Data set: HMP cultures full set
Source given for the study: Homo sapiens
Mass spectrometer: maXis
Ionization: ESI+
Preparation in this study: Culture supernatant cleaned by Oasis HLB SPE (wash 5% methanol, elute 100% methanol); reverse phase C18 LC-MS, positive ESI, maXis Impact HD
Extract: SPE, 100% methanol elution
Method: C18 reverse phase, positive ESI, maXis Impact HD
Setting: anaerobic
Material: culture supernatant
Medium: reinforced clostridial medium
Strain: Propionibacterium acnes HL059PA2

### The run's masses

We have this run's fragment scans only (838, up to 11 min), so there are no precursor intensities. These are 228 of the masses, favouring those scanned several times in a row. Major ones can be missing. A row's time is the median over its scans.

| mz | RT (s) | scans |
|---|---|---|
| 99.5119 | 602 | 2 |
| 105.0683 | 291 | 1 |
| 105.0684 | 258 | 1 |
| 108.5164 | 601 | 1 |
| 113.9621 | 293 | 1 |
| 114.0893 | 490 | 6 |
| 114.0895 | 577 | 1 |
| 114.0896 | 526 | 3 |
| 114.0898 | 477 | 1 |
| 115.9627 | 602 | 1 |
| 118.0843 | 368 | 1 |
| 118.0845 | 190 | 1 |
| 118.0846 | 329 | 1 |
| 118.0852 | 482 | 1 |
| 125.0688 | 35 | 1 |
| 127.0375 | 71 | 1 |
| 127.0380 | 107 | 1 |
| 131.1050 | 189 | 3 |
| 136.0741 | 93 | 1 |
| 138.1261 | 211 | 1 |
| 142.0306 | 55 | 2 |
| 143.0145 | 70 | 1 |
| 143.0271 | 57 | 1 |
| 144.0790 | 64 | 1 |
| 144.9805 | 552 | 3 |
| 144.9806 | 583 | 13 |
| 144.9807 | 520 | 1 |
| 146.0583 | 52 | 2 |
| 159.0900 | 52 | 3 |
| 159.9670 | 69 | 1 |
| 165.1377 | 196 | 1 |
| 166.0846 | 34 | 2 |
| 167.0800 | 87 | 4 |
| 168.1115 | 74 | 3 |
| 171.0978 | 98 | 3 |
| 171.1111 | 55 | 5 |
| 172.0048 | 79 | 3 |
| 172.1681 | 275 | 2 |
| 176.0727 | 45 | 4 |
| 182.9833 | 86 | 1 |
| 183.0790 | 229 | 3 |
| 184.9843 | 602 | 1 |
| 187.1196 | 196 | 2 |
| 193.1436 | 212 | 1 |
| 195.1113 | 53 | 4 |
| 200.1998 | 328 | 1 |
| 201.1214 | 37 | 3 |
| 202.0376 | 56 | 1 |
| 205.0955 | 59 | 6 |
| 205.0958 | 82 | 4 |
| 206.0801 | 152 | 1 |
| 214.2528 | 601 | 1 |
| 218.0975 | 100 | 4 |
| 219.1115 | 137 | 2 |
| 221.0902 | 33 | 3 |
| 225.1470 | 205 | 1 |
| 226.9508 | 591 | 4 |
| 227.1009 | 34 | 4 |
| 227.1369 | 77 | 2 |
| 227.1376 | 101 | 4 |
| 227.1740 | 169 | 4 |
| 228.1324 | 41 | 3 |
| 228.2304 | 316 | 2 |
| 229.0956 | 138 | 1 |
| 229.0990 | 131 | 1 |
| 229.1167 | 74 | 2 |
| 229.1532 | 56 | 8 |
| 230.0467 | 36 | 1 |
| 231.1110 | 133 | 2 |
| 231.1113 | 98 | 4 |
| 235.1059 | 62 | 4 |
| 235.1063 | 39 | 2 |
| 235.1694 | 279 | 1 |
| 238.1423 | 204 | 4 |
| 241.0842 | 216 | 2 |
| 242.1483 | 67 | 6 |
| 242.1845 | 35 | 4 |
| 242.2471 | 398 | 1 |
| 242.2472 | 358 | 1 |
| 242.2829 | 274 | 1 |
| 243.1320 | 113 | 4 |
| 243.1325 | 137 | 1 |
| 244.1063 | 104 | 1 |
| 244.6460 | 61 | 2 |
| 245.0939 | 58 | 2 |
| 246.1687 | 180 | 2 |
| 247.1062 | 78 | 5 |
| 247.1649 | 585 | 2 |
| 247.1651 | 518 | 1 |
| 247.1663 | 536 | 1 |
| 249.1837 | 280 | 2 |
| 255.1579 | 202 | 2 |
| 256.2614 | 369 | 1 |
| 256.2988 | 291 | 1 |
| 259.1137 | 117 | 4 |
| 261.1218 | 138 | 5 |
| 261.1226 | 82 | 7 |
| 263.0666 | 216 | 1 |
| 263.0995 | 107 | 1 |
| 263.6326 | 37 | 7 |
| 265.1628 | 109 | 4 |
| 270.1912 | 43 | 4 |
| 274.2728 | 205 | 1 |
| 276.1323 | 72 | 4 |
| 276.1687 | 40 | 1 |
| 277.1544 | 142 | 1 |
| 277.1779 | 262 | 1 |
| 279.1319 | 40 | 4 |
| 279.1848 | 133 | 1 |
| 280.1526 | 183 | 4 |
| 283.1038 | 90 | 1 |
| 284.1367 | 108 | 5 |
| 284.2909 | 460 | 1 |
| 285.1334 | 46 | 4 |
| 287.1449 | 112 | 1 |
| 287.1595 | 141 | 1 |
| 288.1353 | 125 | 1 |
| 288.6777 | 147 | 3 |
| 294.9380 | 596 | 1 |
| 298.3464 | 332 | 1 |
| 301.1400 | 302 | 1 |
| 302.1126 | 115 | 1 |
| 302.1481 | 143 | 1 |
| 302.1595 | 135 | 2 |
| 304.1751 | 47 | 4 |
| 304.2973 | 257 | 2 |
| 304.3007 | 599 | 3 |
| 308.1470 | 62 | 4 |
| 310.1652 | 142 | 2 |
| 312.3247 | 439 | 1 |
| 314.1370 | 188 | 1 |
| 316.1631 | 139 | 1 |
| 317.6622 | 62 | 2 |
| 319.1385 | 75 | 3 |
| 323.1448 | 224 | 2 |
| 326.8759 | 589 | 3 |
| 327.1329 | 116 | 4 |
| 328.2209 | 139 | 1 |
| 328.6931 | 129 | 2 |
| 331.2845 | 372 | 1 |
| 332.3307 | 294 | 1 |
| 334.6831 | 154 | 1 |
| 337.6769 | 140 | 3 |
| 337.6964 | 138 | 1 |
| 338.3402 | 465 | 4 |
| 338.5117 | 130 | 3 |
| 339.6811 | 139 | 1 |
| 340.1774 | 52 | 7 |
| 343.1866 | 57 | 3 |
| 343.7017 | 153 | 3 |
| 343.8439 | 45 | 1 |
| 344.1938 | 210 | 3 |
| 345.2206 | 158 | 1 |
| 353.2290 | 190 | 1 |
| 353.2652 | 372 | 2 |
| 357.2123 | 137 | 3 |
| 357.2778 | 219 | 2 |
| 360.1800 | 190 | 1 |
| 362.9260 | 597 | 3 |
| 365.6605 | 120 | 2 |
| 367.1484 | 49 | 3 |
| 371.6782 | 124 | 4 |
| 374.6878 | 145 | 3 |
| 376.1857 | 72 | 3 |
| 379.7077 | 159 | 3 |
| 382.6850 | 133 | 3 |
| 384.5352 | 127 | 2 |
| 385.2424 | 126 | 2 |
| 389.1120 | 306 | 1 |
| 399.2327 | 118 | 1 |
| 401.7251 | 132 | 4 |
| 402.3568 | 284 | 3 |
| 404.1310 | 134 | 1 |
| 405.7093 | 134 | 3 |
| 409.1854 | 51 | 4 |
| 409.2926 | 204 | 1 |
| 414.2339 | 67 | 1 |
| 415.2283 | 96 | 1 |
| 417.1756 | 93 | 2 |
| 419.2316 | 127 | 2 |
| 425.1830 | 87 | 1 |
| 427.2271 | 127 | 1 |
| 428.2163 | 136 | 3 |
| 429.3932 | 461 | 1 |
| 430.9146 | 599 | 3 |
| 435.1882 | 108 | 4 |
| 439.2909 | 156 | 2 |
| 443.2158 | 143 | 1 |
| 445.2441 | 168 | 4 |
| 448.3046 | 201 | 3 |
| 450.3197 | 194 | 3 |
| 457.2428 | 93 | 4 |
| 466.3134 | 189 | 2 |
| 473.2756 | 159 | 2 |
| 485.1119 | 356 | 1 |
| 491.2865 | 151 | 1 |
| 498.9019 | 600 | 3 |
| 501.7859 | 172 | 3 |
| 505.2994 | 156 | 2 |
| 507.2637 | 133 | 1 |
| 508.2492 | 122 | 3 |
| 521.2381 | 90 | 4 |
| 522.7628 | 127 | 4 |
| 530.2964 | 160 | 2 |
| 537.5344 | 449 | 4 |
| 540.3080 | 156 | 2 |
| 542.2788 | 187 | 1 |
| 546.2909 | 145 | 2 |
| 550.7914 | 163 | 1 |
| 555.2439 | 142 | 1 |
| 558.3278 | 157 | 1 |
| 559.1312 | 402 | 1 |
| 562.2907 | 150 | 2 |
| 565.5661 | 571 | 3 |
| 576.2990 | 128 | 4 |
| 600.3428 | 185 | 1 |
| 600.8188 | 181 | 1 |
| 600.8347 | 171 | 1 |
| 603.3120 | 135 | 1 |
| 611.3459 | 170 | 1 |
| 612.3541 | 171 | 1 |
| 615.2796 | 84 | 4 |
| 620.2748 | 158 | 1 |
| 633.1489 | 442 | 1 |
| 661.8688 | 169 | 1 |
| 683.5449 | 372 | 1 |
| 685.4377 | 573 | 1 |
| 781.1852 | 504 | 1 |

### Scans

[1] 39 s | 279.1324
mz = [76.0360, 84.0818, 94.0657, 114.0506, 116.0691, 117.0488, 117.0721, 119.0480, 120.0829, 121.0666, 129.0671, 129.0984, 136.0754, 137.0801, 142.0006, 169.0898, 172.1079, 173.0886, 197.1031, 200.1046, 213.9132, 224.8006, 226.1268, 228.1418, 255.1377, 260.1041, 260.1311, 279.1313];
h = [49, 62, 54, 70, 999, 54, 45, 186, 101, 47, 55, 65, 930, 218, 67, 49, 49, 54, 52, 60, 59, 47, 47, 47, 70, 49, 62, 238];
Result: Characteristic ions: 136.0754 tyrosine immonium. Formula C14H18N2O4, ion [M+H]+. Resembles tyrosyl-proline (NC(Cc1ccc(O)cc1)C(=O)N1CCCC1C(=O)O) but not peak for peak; possibly an isomer. (Carboxylic acids and derivatives)

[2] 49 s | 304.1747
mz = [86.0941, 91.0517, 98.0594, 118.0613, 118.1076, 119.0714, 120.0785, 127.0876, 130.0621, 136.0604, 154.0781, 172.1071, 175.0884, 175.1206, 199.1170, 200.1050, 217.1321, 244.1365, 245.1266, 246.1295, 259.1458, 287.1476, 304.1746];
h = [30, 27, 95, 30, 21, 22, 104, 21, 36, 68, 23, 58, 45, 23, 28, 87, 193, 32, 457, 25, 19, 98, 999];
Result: Mass differences fit NH3 to 287.1476. [M+H]+ of C15H21N5O2; probably N=C(N)NCCCC1NC(=O)C(Cc2ccccc2)NC1=O or a near isomer. Likely class: Carboxylic acids and derivatives.

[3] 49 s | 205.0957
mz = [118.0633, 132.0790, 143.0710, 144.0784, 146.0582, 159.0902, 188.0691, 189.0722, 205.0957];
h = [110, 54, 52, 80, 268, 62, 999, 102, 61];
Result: The precursor loses H3N (ammonia) to 188.0691, CH2O2 (formic acid (or H2O + CO)) to 159.0902. Diagnostic: 159.0902 tryptophan immonium. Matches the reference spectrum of Tryptophan. Formula C11H12N2O2, ion [M+H]+, structure c12ccccc1c(CC(N)C(=O)O)c[nH]2. The isomer O=C(O)CNCc1c[nH]c2ccccc12 fits about as well. Class: Indoles and derivatives.

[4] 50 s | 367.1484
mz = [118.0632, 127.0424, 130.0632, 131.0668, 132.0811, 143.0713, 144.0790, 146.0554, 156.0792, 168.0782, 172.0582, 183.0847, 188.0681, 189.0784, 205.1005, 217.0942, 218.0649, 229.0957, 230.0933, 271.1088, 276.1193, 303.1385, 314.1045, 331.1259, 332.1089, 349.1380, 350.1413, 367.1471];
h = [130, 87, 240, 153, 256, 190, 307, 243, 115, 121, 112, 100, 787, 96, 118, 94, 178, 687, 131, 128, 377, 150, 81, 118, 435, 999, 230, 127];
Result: Mass differences fit H2O to 349.1380, H2O + NH3 to 332.1089, 2 H2O to 331.1259. [M+H]+ of C17H22N2O7; probably 1-beta-D-Glucopyranosyl-L-tryptophan, NC(Cc1cn(C2OC(CO)C(O)C(O)C2O)c2ccccc12)C(=O)O or a near isomer.
Structure candidates for C17H22N2O7 [M+H]+, most likely first: 0.10 1-beta-D-Glucopyranosyl-L-tryptophan, NC(Cc1cn(C2OC(CO)C(O)C(O)C2O)c2ccccc12)C(=O)O; 0.10 Tryptophan 2-C-mannoside, NC(Cc1c(C2OC(CO)C(O)C(O)C2O)[nH]c2ccccc12)C(=O)O; 0.80 something else

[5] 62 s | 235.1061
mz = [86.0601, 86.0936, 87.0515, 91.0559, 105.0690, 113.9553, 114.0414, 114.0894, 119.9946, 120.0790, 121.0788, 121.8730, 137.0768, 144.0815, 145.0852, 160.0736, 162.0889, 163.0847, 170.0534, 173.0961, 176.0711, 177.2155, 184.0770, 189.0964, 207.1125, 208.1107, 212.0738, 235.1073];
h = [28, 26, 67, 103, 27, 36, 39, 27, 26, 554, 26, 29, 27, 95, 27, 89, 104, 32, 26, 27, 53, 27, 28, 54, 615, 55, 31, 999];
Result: Mass differences fit C2H5NO2 to 160.0736. Tentatively CYCLO(-PHE-SER), O=C1NC(Cc2ccccc2)C(=O)NC1CO or a related isomer (C12H14N2O3, [M+H]+).

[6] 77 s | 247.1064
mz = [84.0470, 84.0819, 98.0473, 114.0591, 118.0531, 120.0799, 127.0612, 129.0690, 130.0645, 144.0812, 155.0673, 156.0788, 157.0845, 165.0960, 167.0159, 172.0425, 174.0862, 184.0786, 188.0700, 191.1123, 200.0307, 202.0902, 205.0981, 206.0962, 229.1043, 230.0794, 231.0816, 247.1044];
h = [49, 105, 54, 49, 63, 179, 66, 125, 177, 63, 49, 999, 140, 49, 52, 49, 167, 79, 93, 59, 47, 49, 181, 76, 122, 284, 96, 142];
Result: Fragment formulas: 230.0794 C13H12NO3+, 205.0981 C11H13N2O2+. Likely formula C13H14N2O3 ([M+H]+, ion C13H15N2O3+).
Structure candidates for C13H14N2O3 [M+H]+, most likely first: 0.50 O=C(O)C1Cc2c([nH]c3ccccc23)C(CO)N1; 0.04 O=C(O)C1Cc2c([nH]c3ccccc23)CN1CO; 0.03 N-Acetyltryptophan, CC(=O)NC(Cc1c[nH]c2ccccc12)C(=O)O; 0.43 something else

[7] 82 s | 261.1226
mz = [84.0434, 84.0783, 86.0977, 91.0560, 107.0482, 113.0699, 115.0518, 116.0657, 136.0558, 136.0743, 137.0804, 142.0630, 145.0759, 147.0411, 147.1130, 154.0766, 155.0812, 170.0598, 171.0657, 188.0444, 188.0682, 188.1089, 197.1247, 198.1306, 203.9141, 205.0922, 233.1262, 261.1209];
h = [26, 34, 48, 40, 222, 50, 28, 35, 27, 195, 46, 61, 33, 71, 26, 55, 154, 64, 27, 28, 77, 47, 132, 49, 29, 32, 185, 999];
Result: Mass differences fit CO to 233.1262, C3H9NO2 to 170.0598. [M+H]+ of C14H16N2O3; probably cyclo(tyrosyl-prolyl), O=C1NC(Cc2ccc(O)cc2)C(=O)N2CCCC12 or a near isomer. Likely class: Carboxylic acids and derivatives.

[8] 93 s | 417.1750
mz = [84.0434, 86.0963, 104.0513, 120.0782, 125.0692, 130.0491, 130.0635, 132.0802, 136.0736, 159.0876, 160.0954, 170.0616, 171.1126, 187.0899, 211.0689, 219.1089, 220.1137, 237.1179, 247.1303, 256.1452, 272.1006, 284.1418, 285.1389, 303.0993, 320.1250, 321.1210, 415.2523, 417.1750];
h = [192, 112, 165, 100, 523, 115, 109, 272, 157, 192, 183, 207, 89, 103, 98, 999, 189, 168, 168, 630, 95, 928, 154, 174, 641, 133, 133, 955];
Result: Peaks explained: 219.1089 C7H15N4O4+, 132.0802 C9H10N+, 84.0434 C4H6NO+. Tentatively O=C(O)CC(NC(=O)C(Cc1c[nH]c2ccccc12)NC(=O)C1CCCN1)C(=O)O or a related isomer (C20H24N4O6, [M+H]+).

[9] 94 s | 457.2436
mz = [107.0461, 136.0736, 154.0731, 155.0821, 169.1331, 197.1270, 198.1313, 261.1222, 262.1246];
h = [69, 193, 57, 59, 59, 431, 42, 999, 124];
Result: Assigned product ions: 261.1222 C14H17N2O3+, 197.1270 C10H17N2O2+, 155.0821 C7H11N2O2+. Tentatively Mabetailiamide, CC(C)C1NC(=O)C2CCCN2C(=O)C(Cc2ccc(O)cc2)NC(=O)C2CCCN2C1=O or a related isomer (C24H32N4O5, [M+H]+). Likely class: Carboxylic acids and derivatives.

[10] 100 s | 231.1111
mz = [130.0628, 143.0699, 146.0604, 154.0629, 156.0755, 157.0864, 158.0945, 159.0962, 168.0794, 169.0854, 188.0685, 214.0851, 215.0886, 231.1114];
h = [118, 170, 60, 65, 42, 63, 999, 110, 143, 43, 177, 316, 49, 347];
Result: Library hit: Tetrahydroharman-3-carboxylic acid; C13H14N2O2; [M+H]+; O=C(O)C1Cc2c([nH]c3ccccc23)C(C)N1. Class: Alkaloids and derivatives / Harmala alkaloids.

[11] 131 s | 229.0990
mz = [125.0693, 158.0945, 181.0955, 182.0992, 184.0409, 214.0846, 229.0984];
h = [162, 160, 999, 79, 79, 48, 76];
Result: Mass differences fit CH4S to 181.0955. Tentatively cyclo(methionylpropyl), CSCCC1NC(=O)C2CCCN2C1=O or a related isomer (C10H16N2O2S, [M+H]+). Likely class: Carboxylic acids and derivatives.

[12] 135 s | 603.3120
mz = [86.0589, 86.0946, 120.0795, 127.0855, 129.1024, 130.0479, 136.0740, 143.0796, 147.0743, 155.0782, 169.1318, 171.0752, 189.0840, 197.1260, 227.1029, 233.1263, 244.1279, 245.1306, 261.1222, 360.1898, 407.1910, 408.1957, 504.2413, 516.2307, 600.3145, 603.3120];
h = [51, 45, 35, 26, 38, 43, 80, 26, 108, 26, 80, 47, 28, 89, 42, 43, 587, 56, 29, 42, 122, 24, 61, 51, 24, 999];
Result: [M+H]+ of C29H42N6O8; probably CC(C)C(N)C(=O)N1CCCC1C(=O)NC(Cc1ccc(O)cc1)C(=O)N1CCCC1C(=O)NC(CCC(N)=O)C(=O)O or a near isomer. Likely class: Polypeptides.

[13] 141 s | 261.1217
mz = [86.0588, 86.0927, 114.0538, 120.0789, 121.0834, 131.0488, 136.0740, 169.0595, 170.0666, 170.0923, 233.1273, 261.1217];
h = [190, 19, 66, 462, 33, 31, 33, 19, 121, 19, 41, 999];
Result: Tentative: cyclo(Phe-4-Hyp) (C14H16N2O3, [M+H]+), O=C1NC(Cc2ccccc2)C(=O)N2CC(O)CC12, or a close isomer. The spectrum does not separate it from cyclo(-L-Phe-D-6-Hyp) (O=C1C(Cc2ccccc2)NC(=O)C2(O)CCCN12). Compound class: Organic acids and derivatives / Carboxylic acids and derivatives.

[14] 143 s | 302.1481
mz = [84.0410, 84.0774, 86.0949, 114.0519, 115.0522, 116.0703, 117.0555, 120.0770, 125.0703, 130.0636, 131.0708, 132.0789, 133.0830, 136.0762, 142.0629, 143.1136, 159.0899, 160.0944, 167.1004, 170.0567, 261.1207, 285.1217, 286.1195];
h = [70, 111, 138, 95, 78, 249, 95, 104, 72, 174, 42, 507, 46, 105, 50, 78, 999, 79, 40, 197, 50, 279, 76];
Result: Mass differences fit NH3 to 285.1217. Assigned ions: 285.1217 C16H17N2O3+, 170.0567 C6H8N3O3+, 136.0762 C8H10NO+, 130.0636 C9H8N+, 120.0770 C3H10N3O2+, 116.0703 C5H10NO2+. [M+H]+ of C16H19N3O3; probably trp-pro, NC(Cc1c[nH]c2ccccc12)C(=O)N1CCCC1C(=O)O or a near isomer. Likely class: Carboxylic acids and derivatives.

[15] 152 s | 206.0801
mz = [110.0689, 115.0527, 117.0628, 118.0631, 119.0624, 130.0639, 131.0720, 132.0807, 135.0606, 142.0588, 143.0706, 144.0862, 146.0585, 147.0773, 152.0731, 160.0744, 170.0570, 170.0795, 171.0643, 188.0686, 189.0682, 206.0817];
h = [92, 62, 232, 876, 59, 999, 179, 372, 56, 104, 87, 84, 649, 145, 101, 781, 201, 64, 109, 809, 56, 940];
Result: Indolelactic acid, C11H11NO3, [M+H]+, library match (level 2). SMILES c12ccccc1[nH]cc2CC(O)C(=O)O. (Indoles and derivatives)

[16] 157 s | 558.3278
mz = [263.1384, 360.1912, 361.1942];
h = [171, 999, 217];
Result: Peaks explained: 360.1912 C19H26N3O4+, 263.1384 C14H19N2O3+. [M+H]+ of C29H43N5O6; probably CC(C)C(N)C(=O)NC(C(=O)N1CCCC1C(=O)N1CCCC1C(=O)NC(Cc1ccccc1)C(=O)O)C(C)C or a near isomer. Likely class: Polypeptides.

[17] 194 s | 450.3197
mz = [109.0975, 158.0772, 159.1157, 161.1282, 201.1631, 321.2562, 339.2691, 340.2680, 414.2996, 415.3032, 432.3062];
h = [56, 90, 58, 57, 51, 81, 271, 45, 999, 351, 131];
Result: Fragment formulas: 414.2996 C26H40NO3+, 339.2691 C24H35O+. [M+H]+ of C26H43NO5: Glycoursodeoxycholic acid, CC(CCC(=O)NCC(=O)O)C1CCC2C3C(O)CC4CC(O)CCC4(C)C3CCC12C, or an isomer much like it. Likely class: Steroids and steroid derivatives.

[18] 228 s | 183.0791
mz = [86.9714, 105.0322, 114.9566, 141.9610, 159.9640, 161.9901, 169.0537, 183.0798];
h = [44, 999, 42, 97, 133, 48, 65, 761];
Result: Mass differences fit C6H6 to 105.0322. Likely Benzophenone, O=C(c1ccccc1)c1ccccc1 (C13H10O, [M+H]+). Likely class: Benzene and substituted derivatives. A better scan would help confirm this.
Structure candidates for C13H10O [M+H]+, most likely first: 0.85 Benzophenone, O=C(c1ccccc1)c1ccccc1; 0.15 something else

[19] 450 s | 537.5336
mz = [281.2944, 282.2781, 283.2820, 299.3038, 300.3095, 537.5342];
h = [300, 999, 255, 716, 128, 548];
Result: Assigned ions: 299.3038 C18H39N2O+, 282.2781 C18H36NO+. Tentatively N-[2-(hexadecanoylamino)ethyl]hexadecanamide, CCCCCCCCCCCCCCCC(=O)NCCNC(=O)CCCCCCCCCCCCCCC or a related isomer (C34H68N2O2, [M+H]+). Likely class: Fatty Acyls.

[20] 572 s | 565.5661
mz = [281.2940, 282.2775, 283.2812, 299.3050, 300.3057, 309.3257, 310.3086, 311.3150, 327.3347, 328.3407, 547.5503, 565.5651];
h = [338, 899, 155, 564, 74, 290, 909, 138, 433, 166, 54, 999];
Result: [M+H]+ of C36H72N2O2; probably N-[2-(hexadecanoylamino)ethyl]octadecanamide, CCCCCCCCCCCCCCCCCC(=O)NCCNC(=O)CCCCCCCCCCCCCCC or a near isomer. Likely class: Fatty Acyls.

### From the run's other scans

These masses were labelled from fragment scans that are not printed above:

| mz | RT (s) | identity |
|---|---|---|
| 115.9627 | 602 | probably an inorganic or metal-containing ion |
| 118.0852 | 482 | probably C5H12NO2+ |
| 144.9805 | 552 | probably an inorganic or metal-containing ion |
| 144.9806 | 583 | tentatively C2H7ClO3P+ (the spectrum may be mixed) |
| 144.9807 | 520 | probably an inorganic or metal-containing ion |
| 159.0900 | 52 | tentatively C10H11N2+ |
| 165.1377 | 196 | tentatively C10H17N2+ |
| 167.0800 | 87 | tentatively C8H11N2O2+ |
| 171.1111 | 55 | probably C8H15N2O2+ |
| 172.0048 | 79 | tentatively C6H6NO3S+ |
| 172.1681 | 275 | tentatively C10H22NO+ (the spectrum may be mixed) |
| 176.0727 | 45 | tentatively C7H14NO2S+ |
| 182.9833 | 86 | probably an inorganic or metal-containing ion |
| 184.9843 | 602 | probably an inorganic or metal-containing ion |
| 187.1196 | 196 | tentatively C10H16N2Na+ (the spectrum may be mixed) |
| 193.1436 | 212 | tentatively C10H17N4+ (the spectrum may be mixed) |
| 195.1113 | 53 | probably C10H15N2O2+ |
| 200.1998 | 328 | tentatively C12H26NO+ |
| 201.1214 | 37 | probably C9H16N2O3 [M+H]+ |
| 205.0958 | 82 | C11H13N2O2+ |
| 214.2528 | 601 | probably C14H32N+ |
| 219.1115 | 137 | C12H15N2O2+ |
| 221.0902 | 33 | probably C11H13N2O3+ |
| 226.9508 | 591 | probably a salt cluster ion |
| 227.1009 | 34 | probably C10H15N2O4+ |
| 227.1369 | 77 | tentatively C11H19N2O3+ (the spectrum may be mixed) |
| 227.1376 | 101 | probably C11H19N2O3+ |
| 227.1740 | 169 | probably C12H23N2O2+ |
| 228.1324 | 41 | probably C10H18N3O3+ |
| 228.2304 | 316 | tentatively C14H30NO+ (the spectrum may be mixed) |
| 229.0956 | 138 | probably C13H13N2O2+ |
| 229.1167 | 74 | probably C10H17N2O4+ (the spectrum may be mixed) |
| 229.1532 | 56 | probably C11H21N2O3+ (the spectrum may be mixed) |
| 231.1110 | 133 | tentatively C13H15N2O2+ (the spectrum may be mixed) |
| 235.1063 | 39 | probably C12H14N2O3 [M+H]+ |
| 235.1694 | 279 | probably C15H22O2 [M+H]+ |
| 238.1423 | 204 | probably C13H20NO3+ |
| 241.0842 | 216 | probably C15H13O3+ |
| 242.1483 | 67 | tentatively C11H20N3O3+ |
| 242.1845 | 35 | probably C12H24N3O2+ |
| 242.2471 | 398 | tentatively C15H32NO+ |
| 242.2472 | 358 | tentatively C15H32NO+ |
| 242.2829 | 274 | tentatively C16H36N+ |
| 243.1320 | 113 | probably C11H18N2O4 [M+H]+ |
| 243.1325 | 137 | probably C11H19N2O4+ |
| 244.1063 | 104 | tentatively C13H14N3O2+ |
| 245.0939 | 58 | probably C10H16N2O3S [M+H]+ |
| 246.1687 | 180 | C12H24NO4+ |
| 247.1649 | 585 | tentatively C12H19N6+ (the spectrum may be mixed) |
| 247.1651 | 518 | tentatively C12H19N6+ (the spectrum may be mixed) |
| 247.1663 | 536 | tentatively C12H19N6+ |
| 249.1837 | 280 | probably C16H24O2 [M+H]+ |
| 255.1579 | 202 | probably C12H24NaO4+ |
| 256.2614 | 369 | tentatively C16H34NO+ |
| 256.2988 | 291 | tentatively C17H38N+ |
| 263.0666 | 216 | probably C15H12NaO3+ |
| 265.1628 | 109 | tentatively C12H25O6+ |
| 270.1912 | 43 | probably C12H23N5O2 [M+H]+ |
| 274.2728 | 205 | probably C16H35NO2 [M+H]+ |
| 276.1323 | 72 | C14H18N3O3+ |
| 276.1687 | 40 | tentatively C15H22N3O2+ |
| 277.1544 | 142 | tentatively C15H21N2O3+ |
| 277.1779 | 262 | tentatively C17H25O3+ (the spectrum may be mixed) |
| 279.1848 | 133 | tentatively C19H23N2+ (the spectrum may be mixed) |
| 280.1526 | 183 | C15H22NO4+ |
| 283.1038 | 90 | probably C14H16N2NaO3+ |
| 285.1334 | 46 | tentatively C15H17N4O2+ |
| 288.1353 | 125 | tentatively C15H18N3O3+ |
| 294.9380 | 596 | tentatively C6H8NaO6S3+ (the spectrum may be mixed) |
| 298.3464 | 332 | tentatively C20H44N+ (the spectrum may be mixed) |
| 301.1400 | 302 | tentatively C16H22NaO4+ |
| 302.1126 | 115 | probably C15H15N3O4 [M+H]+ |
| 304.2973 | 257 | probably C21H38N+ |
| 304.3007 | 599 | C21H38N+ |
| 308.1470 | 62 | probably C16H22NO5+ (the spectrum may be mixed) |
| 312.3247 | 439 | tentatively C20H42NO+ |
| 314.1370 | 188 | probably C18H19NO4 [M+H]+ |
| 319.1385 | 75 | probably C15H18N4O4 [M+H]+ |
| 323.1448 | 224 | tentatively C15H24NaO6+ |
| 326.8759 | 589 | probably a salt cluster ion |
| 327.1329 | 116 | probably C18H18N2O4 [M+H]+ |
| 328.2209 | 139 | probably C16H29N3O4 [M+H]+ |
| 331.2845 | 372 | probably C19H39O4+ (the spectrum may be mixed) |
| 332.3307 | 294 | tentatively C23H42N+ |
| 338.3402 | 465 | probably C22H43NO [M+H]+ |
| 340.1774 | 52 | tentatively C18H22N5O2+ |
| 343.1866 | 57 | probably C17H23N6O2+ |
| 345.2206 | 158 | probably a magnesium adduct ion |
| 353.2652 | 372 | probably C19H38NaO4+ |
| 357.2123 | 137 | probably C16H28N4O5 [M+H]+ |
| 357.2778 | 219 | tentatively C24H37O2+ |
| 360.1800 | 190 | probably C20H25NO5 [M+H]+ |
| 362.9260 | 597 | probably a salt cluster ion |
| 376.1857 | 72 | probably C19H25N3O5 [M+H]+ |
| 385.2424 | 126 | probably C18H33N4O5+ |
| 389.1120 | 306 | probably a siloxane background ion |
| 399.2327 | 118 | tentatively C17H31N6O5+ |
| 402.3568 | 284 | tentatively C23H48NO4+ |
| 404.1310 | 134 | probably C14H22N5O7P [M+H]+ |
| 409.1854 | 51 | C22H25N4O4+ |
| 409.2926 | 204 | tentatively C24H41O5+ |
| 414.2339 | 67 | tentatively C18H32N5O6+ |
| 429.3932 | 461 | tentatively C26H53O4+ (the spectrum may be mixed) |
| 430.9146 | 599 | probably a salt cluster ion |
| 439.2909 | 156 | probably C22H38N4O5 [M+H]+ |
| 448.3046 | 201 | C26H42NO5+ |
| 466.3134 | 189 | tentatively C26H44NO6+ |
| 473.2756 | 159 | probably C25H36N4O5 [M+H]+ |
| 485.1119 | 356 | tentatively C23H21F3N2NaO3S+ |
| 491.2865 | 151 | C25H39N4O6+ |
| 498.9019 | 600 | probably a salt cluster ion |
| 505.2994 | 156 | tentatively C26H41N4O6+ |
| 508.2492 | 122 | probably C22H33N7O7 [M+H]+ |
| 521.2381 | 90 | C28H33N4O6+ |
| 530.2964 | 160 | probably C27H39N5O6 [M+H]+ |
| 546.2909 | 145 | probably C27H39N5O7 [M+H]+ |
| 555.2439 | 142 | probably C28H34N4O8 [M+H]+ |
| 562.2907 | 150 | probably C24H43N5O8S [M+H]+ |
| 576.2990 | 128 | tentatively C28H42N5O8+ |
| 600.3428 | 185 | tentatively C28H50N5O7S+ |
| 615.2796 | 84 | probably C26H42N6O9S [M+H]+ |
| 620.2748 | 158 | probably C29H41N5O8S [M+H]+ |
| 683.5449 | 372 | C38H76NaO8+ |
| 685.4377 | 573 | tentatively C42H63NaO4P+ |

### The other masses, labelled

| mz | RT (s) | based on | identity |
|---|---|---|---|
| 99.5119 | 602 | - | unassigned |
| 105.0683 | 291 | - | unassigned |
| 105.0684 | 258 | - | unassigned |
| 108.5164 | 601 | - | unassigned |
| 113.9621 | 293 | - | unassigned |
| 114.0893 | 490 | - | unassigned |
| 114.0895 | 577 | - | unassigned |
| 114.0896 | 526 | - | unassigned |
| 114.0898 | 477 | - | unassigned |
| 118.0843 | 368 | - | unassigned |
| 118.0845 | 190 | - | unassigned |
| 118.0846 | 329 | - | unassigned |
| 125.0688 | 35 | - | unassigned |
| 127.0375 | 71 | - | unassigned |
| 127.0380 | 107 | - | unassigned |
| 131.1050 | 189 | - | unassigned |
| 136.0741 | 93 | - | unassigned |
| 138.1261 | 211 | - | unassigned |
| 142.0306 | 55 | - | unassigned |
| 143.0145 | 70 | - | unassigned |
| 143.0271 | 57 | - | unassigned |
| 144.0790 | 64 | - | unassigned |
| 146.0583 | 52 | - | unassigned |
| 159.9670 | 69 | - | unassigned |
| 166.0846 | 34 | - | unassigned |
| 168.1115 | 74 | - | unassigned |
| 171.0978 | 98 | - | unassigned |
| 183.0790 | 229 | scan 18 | likely Benzophenone, C13H10O [M+H]+, usually a lab contaminant |
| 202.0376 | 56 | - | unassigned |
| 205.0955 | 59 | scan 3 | putatively Tryptophan or an isomer, C11H12N2O2 [M+H]+ |
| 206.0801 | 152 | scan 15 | putatively Indolelactic acid, C11H11NO3 [M+H]+ |
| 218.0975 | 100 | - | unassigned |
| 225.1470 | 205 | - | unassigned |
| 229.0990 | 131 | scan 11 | tentatively cyclo(methionylpropyl) or an isomer, C10H16N2O2S [M+H]+ |
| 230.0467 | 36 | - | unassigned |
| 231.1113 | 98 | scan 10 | putatively Tetrahydroharman-3-carboxylic acid, C13H14N2O2 [M+H]+ |
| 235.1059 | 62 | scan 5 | tentatively CYCLO(-PHE-SER) or an isomer, C12H14N2O3 [M+H]+ |
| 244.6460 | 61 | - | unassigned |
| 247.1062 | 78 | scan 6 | probably C13H14N2O3 [M+H]+ |
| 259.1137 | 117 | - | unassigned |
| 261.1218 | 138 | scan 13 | tentatively cyclo(Phe-4-Hyp) or an isomer, C14H16N2O3 [M+H]+ |
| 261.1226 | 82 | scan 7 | likely cyclo(tyrosyl-prolyl) or an isomer, C14H16N2O3 [M+H]+ |
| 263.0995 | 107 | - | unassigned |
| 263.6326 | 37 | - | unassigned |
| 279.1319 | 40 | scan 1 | tentatively tyrosyl-proline or an isomer, C14H18N2O4 [M+H]+ |
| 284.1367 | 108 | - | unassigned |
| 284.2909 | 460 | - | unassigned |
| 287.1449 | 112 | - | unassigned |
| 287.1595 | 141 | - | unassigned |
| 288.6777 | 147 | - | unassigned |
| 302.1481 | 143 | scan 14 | likely trp-pro or an isomer, C16H19N3O3 [M+H]+ |
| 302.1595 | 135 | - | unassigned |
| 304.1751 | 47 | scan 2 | likely N=C(N)NCCCC1NC(=O)C(Cc2ccccc2)NC1=O or an isomer, C15H21N5O2 [M+H]+ |
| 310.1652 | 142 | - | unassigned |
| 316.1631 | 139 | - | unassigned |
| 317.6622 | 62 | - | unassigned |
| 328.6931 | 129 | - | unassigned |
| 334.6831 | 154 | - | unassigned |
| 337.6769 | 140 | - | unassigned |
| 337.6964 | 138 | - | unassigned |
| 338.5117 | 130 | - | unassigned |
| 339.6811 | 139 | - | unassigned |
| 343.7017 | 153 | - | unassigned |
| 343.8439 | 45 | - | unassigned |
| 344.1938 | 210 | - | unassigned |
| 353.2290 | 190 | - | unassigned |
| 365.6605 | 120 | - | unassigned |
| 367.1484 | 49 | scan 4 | likely 1-beta-D-Glucopyranosyl-L-tryptophan or an isomer, C17H22N2O7 [M+H]+ |
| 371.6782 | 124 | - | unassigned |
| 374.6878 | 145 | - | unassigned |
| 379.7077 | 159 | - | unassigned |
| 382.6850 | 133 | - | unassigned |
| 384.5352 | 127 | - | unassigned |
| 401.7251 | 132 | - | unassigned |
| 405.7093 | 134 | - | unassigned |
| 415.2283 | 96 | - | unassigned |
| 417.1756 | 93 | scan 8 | tentatively O=C(O)CC(NC(=O)C(Cc1c[nH]c2ccccc12)NC(=O)C1CCCN1)C(=O)O or an isomer, C20H24N4O6 [M+H]+ |
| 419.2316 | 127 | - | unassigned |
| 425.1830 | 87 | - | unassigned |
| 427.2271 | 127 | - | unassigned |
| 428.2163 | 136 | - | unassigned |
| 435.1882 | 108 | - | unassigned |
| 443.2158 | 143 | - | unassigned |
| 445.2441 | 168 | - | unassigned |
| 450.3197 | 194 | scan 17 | Glycoursodeoxycholic acid or an isomer, C26H43NO5 [M+H]+ |
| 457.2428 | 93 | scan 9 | tentatively Mabetailiamide or an isomer, C24H32N4O5 [M+H]+ |
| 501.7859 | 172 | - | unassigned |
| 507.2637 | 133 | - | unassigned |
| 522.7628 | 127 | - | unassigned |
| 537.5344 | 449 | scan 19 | tentatively N-[2-(hexadecanoylamino)ethyl]hexadecanamide or an isomer, C34H68N2O2 [M+H]+, usually a lab contaminant |
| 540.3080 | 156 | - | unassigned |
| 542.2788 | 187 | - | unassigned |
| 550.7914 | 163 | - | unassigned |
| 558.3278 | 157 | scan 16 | likely CC(C)C(N)C(=O)NC(C(=O)N1CCCC1C(=O)N1CCCC1C(=O)NC(Cc1ccccc1)C(=O)O)C(C)C or an isomer, C29H43N5O6 [M+H]+ |
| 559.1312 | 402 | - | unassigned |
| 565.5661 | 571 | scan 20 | likely N-[2-(hexadecanoylamino)ethyl]octadecanamide or an isomer, C36H72N2O2 [M+H]+, usually a lab contaminant |
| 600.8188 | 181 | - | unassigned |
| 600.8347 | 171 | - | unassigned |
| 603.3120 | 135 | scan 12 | likely CC(C)C(N)C(=O)N1CCCC1C(=O)NC(Cc1ccc(O)cc1)C(=O)N1CCCC1C(=O)NC(CCC(N)=O)C(=O)O or an isomer, C29H42N6O8 [M+H]+ |
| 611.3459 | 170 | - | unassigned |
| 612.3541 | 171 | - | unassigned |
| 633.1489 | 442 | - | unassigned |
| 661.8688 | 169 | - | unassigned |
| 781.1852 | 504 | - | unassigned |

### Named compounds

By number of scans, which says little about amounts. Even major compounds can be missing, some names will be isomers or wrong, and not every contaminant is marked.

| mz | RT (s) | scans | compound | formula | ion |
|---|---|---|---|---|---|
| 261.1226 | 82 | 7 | likely cyclo(tyrosyl-prolyl) or an isomer | C14H16N2O3 | [M+H]+ |
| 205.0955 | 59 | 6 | putatively Tryptophan or an isomer | C11H12N2O2 | [M+H]+ |
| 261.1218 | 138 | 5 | tentatively cyclo(Phe-4-Hyp) or an isomer | C14H16N2O3 | [M+H]+ |
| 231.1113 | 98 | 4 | putatively Tetrahydroharman-3-carboxylic acid | C13H14N2O2 | [M+H]+ |
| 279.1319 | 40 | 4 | tentatively tyrosyl-proline or an isomer | C14H18N2O4 | [M+H]+ |
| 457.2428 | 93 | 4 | tentatively Mabetailiamide or an isomer | C24H32N4O5 | [M+H]+ |
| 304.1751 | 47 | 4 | likely N=C(N)NCCCC1NC(=O)C(Cc2ccccc2)NC1=O or an isomer | C15H21N5O2 | [M+H]+ |
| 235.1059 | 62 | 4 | tentatively CYCLO(-PHE-SER) or an isomer | C12H14N2O3 | [M+H]+ |
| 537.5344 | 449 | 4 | tentatively N-[2-(hexadecanoylamino)ethyl]hexadecanamide or an isomer, usually a lab contaminant | C34H68N2O2 | [M+H]+ |
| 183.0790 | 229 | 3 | likely Benzophenone, usually a lab contaminant | C13H10O | [M+H]+ |
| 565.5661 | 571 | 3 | likely N-[2-(hexadecanoylamino)ethyl]octadecanamide or an isomer, usually a lab contaminant | C36H72N2O2 | [M+H]+ |
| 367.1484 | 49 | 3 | likely 1-beta-D-Glucopyranosyl-L-tryptophan or an isomer | C17H22N2O7 | [M+H]+ |
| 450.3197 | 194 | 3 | Glycoursodeoxycholic acid or an isomer | C26H43NO5 | [M+H]+ |
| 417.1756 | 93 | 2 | tentatively O=C(O)CC(NC(=O)C(Cc1c[nH]c2ccccc12)NC(=O)C1CCCN1)C(=O)O or an isomer | C20H24N4O6 | [M+H]+ |
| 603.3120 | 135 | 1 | likely CC(C)C(N)C(=O)N1CCCC1C(=O)NC(Cc1ccc(O)cc1)C(=O)N1CCCC1C(=O)NC(CCC(N)=O)C(=O)O or an isomer | C29H42N6O8 | [M+H]+ |
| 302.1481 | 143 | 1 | likely trp-pro or an isomer | C16H19N3O3 | [M+H]+ |
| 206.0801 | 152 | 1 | putatively Indolelactic acid | C11H11NO3 | [M+H]+ |
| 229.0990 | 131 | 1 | tentatively cyclo(methionylpropyl) or an isomer | C10H16N2O2S | [M+H]+ |
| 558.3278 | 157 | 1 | likely CC(C)C(N)C(=O)NC(C(=O)N1CCCC1C(=O)N1CCCC1C(=O)NC(Cc1ccccc1)C(=O)O)C(C)C or an isomer | C29H43N5O6 | [M+H]+ |